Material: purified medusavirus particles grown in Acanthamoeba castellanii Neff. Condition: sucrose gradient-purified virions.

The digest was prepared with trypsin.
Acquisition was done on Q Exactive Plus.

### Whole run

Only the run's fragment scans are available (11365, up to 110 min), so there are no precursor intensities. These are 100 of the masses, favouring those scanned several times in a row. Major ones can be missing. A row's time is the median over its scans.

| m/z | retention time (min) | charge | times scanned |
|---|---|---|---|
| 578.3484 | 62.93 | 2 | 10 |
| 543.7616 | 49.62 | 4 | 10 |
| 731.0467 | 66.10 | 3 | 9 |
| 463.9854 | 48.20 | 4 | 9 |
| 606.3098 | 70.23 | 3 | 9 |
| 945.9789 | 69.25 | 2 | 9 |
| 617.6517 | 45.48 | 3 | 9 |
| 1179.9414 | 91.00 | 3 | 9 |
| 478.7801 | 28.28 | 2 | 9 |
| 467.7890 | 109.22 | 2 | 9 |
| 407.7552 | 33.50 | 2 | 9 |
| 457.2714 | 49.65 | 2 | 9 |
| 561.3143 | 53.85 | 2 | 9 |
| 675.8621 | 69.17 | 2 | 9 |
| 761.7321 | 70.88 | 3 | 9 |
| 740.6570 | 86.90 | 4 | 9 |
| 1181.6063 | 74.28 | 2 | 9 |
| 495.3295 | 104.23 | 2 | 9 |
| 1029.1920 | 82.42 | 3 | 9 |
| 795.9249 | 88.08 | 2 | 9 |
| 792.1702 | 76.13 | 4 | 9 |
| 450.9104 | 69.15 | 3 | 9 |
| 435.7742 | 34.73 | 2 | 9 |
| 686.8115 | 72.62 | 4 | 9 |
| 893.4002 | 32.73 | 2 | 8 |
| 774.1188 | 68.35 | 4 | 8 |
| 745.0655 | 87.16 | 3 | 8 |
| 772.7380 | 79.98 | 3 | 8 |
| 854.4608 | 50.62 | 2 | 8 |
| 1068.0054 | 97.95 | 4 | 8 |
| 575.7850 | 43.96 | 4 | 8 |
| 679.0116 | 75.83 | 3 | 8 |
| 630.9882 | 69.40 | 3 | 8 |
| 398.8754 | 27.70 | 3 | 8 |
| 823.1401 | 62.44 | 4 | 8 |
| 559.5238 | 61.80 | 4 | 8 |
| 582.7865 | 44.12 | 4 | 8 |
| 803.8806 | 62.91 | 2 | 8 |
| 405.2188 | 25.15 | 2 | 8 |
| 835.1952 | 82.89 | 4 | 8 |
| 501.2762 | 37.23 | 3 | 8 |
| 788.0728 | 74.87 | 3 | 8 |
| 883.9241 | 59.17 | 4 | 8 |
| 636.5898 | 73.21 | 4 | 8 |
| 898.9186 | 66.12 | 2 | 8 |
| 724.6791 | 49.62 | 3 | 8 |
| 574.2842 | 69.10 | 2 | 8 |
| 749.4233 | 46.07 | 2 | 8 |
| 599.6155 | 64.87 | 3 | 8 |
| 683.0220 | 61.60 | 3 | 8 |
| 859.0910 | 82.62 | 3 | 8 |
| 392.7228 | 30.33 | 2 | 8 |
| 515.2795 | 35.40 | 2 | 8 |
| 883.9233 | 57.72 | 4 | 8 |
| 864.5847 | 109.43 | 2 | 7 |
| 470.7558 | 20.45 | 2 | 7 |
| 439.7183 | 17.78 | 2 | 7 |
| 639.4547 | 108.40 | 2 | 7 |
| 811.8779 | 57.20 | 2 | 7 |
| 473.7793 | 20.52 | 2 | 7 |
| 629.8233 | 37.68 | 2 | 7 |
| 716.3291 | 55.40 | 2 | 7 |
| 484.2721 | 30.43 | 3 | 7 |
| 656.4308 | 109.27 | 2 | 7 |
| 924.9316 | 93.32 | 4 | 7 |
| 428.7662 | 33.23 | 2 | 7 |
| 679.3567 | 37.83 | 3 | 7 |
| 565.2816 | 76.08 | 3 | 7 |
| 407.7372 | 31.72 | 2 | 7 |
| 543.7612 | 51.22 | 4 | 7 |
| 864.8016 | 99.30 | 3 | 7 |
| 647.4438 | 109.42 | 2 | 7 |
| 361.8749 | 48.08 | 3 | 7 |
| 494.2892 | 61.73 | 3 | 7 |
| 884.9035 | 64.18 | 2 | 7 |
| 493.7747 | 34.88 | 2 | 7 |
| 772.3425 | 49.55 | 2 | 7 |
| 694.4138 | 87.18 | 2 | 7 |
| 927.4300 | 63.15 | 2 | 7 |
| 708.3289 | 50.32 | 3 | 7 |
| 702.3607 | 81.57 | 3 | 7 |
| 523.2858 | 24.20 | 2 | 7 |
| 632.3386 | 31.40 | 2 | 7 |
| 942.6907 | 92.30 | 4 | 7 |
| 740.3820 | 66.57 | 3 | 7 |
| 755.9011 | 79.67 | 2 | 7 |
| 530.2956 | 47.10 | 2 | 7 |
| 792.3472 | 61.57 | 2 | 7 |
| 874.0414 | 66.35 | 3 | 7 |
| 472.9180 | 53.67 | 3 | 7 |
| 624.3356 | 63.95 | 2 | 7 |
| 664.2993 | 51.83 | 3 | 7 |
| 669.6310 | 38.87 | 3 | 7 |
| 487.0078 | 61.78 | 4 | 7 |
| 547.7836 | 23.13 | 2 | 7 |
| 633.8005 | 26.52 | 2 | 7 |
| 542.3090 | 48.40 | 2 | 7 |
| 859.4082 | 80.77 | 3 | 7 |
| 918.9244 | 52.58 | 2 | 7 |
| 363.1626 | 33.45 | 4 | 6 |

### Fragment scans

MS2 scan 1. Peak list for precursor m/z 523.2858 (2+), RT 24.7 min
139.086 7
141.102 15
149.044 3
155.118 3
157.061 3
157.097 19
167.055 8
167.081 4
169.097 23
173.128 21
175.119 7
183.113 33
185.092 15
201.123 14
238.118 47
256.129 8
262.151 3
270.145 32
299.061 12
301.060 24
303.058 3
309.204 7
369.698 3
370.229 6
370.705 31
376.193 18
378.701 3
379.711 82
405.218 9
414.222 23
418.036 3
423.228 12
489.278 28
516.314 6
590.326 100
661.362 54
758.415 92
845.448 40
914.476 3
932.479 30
Annotated peaks: 175.12 (y1 +R), 262.15 (y2 +S), 376.19 (y3 +N), 489.28 (y4 +L), 590.33 (y5 +T), 661.36 (y6 +A), 758.42 (y7 +P), 379.71 (y7++), 845.45 (y8 +S), 423.23 (y8++), 932.48 (y9 +S), 201.12 (b2 +LS), 370.71 (y7-H2O++), 414.22 (y8-H2O++), 914.48 (y9-H2O), 183.11 (b2-H2O), 270.15 (b3-H2O), 173.13 (a2), 141.10 (int PA-CO), 157.10 (int SP-CO), 167.08 (int SP-H2O), 169.10 (int PA), 185.09 (int SP), 238.12 (int SPA-H2O), 256.13 (int SPA)
Best hit: LSSPATLNSR, 0.99

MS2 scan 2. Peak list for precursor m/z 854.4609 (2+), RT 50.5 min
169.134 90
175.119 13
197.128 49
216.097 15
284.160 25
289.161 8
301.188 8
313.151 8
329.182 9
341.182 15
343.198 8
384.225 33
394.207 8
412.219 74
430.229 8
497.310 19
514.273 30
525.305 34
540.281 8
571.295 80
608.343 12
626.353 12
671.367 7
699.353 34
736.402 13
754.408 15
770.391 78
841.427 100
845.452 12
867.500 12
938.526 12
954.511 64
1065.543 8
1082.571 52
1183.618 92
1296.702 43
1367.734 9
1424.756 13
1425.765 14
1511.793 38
Annotated peaks: 175.12 (y1 +R), 289.16 (y2 +N), 514.27 (y4 +PQ), 571.30 (y5 +G), 699.35 (y6 +Q), 770.39 (y7 +A), 841.43 (y8 +A), 954.51 (y9 +L), 1082.57 (y10 +Q), 1183.62 (y11 +T), 1296.70 (y12 +L), 1367.73 (y13 +A), 1424.76 (y14 +G), 1511.79 (y15 +S), 197.13 (b2 +PV), 284.16 (b3 +S), 341.18 (b4 +G), 412.22 (b5 +A), 525.31 (b6 +L), 626.35 (b7 +T), 754.41 (b8 +Q), 867.50 (b9 +L), 938.53 (b10 +A), 1065.54 (y10-NH3), 394.21 (b5-H2O), 608.34 (b7-H2O), 736.40 (b8-H2O), 169.13 (a2), 384.23 (a5), 497.31 (a6), 845.45 (precursor-H2O++), 216.10 (int SGA), 329.18 (int SGAL), 343.20 (int LTQ), 1425.77 (y14 iso1)
Best hit: PVSGALTQLAAQGPQNR, 0.99

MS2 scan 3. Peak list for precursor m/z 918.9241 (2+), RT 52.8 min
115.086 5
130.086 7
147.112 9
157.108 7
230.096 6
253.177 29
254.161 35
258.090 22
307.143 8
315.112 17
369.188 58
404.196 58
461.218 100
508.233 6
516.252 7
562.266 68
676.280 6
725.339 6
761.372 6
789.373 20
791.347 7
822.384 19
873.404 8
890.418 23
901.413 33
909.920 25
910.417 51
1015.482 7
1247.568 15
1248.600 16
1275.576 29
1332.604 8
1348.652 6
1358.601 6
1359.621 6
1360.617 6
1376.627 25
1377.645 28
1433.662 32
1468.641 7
Annotated peaks: 147.11 (y1 +K), 307.14 (y2 +C[Carbamidomethyl]), 404.20 (y3 +P), 461.22 (y4 +G), 562.27 (y5 +T), 725.34 (y6 +Y), 822.38 (y7 +P), 1468.64 (y12), 254.16 (b2 +RP), 369.19 (b3 +D), 516.25 (b4 +F), 676.28 (b5 +C[Carbamidomethyl]), 789.37 (b6 +L), 1015.48 (b8 +EP), 508.23 (b8++), 1275.58 (b10 +PY), 1376.63 (b11 +T), 1433.66 (b12 +G), 130.09 (y1-NH3), 901.41 (y8-H2O), 1358.60 (b11-H2O), 1359.62 (b11-NH3), 761.37 (a6), 909.92 (precursor-H2O++), 910.42 (precursor-NH3++), 230.10 (int PC[Carbamidomethyl]-CO), 258.09 (int PC[Carbamidomethyl]), 315.11 (int GPC[Carbamidomethyl]), 1360.62 (b11-NH3 iso1)
Best hit: RPDFC[Carbamidomethyl]LEPPYTGPC[Carbamidomethyl]K, 0.99

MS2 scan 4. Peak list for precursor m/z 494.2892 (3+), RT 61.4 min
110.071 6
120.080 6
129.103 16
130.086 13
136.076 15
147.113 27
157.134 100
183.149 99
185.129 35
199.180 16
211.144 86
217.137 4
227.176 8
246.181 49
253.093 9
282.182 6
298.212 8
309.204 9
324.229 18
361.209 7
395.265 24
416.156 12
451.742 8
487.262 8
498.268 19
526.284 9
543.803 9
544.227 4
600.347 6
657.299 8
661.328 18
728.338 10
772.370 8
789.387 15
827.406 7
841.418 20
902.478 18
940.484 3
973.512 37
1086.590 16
Annotated peaks: 147.11 (y1 +K), 246.18 (y2 +V), 361.21 (y3 +D), 498.27 (y4 +H), 661.33 (y5 +Y), 789.39 (y6 +Q), 902.48 (y7 +L), 451.74 (y7++), 973.51 (y8 +A), 487.26 (y8++), 1086.59 (y9 +I), 543.80 (y9++), 600.35 (y10++ +L), 185.13 (b2 +AL), 282.18 (b3 +P), 395.27 (b4 +L), 129.10 (y1-H2O), 130.09 (y1-NH3), 772.37 (y6-NH3), 157.13 (a2), 183.15 (int LP-CO), 199.18 (int LI-CO), 211.14 (int LP), 227.18 (int LI), 253.09 (int HD), 298.21 (int LIA), 324.23 (int LPL), 416.16 (int YHD), 110.07 (imm. H), 136.08 (imm. Y)
Best hit: ALPLIALQYHDVK, 0.99

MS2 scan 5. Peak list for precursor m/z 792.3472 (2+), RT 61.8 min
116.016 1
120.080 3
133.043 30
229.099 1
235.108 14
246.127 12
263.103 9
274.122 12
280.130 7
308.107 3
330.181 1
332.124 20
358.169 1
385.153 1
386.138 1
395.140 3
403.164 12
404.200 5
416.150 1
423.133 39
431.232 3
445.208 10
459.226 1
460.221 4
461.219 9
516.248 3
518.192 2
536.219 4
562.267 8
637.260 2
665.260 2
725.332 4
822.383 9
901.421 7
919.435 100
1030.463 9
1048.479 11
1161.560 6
Compared with scan 3, the neutral mass is about 253.15 Da lighter. The peaks in common include scan 3's y3, y4, y5, y6 and y7. Moved by the same mass: scan 3's b4 to 263.10 (b2 here), b5 to 423.13 (b3 here), b6 to 536.22 (b4 here).
Annotated peaks: 404.20 (y3 +PC[Carbamidomethyl]K), 461.22 (y4 +G), 562.27 (y5 +T), 725.33 (y6 +Y), 822.38 (y7 +P), 919.44 (y8 +P), 460.22 (y8++), 1048.48 (y9 +E), 1161.56 (y10 +L), 263.10 (b2 +DF), 423.13 (b3 +C[Carbamidomethyl]), 536.22 (b4 +L), 665.26 (b5 +E), 901.42 (y8-H2O), 1030.46 (y9-H2O), 235.11 (a2), 395.14 (a3), 246.13 (int C[Carbamidomethyl]L-CO), 274.12 (int C[Carbamidomethyl]L), 308.11 (int FC[Carbamidomethyl]), 385.15 (int C[Carbamidomethyl]LE-H2O), 403.16 (int C[Carbamidomethyl]LE), 459.23 (int PPYT), 516.25 (int PPYTG), 120.08 (imm. F), 133.04 (imm. C(cam))
Best hit: DFC[Carbamidomethyl]LEPPYTGPC[Carbamidomethyl]K, 0.99

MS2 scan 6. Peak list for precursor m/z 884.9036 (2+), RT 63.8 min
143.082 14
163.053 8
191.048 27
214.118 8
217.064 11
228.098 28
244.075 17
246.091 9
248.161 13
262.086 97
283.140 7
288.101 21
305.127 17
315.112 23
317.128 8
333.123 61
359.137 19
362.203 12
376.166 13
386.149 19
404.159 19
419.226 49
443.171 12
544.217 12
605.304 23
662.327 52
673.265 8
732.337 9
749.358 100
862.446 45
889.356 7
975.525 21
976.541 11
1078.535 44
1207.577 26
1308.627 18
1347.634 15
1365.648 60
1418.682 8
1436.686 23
Annotated peaks: 248.16 (y2 +TK), 362.20 (y3 +N), 419.23 (y4 +G), 605.30 (y5 +W), 662.33 (y6 +G), 749.36 (y7 +S), 862.45 (y8 +I), 975.53 (y9 +L), 1078.54 (y10 +C), 1207.58 (y11 +E), 1308.63 (y12 +T), 1365.65 (y13 +G), 1436.69 (y14 +A), 191.05 (b2 +SC), 262.09 (b3 +A), 333.12 (b4 +A), 404.16 (b5 +A), 732.34 (y7-NH3), 1347.63 (y13-H2O), 1418.68 (y14-H2O), 244.08 (b3-H2O), 315.11 (b4-H2O), 386.15 (b5-H2O), 443.17 (b6-H2O), 544.22 (b7-H2O), 673.27 (b8-H2O), 889.36 (b10-H2O), 163.05 (a2), 305.13 (a4), 376.17 (a5), 143.08 (int AA), 214.12 (int AAA), 246.09 (int CAA), 317.13 (int CAAA)
Best hit: SCAAAGTECLISGWGNTK, 0.99

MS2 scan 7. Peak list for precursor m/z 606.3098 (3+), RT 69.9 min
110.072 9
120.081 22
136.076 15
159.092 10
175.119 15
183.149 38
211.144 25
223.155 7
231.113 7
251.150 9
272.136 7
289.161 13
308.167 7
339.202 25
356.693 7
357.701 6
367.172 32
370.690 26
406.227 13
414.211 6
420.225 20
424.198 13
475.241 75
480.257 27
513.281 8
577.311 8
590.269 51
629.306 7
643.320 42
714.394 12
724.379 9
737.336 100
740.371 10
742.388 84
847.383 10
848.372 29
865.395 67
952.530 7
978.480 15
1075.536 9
Annotated peaks: 175.12 (y1 +R), 289.16 (y2 +N), 475.24 (y3 +W), 590.27 (y4 +D), 737.34 (y5 +F), 865.40 (y6 +Q), 978.48 (y7 +L), 1075.54 (y8 +P), 367.17 (b3 +TQH), 480.26 (b4 +I), 643.32 (b5 +Y), 742.39 (b6 +V), 420.23 (b7++ +P), 952.53 (b8 +L), 272.14 (y2-NH3), 847.38 (y6-H2O), 848.37 (y6-NH3), 424.20 (y6-H2O++), 724.38 (b6-H2O), 714.39 (a6), 183.15 (int PL-CO), 211.14 (int PL), 223.16 (int HI-CO), 251.15 (int HI), 339.20 (int PLQ), 414.21 (int HIY), 513.28 (int HIYV), 110.07 (imm. H), 120.08 (imm. F), 136.08 (imm. Y), 159.09 (imm. W)
Best hit: TQHIYVPLQFDWNR, 0.99

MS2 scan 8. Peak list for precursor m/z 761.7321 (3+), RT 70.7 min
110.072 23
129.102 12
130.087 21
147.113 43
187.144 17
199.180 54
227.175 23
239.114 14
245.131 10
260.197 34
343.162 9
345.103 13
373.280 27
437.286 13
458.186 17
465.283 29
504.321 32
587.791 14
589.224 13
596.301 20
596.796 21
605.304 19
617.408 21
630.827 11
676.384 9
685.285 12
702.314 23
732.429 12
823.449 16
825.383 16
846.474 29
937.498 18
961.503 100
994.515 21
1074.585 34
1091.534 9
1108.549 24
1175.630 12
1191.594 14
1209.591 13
Annotated peaks: 147.11 (y1 +K), 260.20 (y2 +I), 373.28 (y3 +L), 187.14 (y3++), 504.32 (y4 +M), 617.41 (y5 +I), 732.43 (y6 +D), 846.47 (y7 +N), 961.50 (y8 +D), 1074.59 (y9 +L), 1175.63 (y10 +T), 227.18 (b2 +II), 465.28 (b4 +TH), 676.38 (b6 +PN), 823.45 (b7 +F), 937.50 (b8 +N), 994.52 (b9 +G), 1108.55 (b10 +N), 1209.59 (b11 +T), 605.30 (b11++), 129.10 (y1-H2O), 130.09 (y1-NH3), 1091.53 (b10-NH3), 1191.59 (b11-H2O), 596.30 (b11-H2O++), 596.80 (b11-NH3++), 825.38 (b15-NH3++), 199.18 (a2), 437.29 (a4), 239.11 (int TH), 245.13 (int IM), 343.16 (int LDN), 345.10 (int DND), 458.19 (int LDND), 110.07 (imm. H)
Best hit: IITHPNFNGNTLDNDIMLIK, 0.99

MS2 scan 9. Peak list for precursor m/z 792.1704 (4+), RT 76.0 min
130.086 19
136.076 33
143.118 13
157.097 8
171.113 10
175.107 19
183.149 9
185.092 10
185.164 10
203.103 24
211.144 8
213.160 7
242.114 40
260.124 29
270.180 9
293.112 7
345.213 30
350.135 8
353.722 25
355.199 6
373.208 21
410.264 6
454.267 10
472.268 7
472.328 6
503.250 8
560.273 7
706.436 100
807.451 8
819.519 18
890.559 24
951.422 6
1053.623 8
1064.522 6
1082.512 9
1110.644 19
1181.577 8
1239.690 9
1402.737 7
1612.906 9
Annotated peaks: 472.33 (y4), 706.44 (y6 +PH), 353.72 (y6++), 819.52 (y7 +L), 410.26 (y7++), 890.56 (y8 +A), 1053.62 (y9 +Y), 1110.64 (y10 +G), 1239.69 (y11 +E), 1402.74 (y12 +Y), 203.10 (b2 +TT), 260.12 (b3 +G), 373.21 (b4 +I), 185.09 (b2-H2O), 242.11 (b3-H2O), 355.20 (b4-H2O), 454.27 (b5-H2O), 175.11 (a2), 345.21 (a4), 143.12 (int GI-CO), 157.10 (int GV), 171.11 (int GI), 183.15 (int PI-CO), 185.16 (int IV-CO), 211.14 (int PI), 213.16 (int IV), 270.18 (int GIV), 293.11 (int YE), 350.14 (int YEG), 503.25 (int PIYE), 560.27 (int PIYEG), 136.08 (imm. Y)
Best hit: TTGIVLDSGDGVTHTVPIYEGYALPHAILR, 0.90

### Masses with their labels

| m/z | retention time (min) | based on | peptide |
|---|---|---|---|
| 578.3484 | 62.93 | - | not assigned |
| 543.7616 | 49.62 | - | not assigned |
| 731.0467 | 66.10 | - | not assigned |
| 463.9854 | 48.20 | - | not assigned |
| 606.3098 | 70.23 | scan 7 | TQHIYVPLQFDWNR |
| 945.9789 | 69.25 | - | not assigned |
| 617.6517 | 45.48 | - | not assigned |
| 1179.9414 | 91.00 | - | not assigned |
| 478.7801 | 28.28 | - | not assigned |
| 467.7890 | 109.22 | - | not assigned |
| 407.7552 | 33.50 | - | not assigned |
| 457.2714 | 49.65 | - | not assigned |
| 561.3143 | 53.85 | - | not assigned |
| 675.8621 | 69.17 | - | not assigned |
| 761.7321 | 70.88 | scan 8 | IITHPNFNGNTLDNDIMLIK |
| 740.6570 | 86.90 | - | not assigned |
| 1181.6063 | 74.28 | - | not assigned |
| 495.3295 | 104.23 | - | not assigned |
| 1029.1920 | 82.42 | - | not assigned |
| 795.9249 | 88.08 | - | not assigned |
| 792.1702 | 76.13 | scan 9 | TTGIVLDSGDGVTHTVPIYEGYALPHAILR |
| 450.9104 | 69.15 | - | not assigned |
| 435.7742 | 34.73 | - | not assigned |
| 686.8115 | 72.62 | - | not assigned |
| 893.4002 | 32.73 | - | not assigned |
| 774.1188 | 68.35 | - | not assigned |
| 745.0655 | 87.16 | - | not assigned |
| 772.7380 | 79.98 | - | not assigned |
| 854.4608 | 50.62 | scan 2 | PVSGALTQLAAQGPQNR |
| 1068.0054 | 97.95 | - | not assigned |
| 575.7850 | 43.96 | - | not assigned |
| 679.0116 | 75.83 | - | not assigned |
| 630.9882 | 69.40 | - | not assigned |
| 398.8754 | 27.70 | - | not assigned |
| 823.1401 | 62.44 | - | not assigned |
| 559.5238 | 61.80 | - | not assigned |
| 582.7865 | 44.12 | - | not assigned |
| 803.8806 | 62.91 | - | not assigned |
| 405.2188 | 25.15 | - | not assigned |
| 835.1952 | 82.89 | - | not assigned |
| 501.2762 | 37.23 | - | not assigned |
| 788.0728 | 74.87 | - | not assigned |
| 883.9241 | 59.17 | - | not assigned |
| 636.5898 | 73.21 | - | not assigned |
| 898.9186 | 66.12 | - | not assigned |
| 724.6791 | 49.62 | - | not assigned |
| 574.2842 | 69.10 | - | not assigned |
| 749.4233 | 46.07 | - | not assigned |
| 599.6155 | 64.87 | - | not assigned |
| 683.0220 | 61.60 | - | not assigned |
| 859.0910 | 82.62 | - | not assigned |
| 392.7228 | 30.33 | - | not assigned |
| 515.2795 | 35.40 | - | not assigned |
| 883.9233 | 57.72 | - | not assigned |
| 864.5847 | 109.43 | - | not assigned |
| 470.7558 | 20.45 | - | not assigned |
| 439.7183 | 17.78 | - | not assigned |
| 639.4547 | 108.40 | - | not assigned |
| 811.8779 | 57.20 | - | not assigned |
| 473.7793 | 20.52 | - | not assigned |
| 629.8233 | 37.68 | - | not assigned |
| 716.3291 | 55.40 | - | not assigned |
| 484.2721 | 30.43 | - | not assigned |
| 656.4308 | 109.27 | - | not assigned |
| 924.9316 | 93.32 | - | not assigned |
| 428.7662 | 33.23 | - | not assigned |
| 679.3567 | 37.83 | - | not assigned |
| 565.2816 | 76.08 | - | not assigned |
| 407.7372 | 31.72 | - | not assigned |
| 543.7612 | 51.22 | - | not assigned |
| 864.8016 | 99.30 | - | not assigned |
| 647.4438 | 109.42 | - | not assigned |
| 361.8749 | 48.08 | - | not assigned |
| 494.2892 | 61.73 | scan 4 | ALPLIALQYHDVK |
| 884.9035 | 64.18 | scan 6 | SCAAAGTECLISGWGNTK |
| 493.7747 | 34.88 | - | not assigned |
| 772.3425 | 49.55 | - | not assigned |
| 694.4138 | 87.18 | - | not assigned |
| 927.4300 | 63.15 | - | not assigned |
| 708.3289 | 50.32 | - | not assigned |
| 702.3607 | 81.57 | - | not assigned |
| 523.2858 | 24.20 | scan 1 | LSSPATLNSR |
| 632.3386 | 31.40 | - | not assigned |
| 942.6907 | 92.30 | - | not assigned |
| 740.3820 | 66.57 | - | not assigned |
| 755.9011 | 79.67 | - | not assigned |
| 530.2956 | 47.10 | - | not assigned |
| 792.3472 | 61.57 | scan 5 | DFC[Carbamidomethyl]LEPPYTGPC[Carbamidomethyl]K |
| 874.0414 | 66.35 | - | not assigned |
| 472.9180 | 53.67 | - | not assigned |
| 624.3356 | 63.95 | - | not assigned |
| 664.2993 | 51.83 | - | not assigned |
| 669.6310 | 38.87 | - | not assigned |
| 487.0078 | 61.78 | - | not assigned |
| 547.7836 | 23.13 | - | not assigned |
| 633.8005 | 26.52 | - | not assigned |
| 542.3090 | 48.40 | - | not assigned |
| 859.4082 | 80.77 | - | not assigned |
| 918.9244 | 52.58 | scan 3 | RPDFC[Carbamidomethyl]LEPPYTGPC[Carbamidomethyl]K |
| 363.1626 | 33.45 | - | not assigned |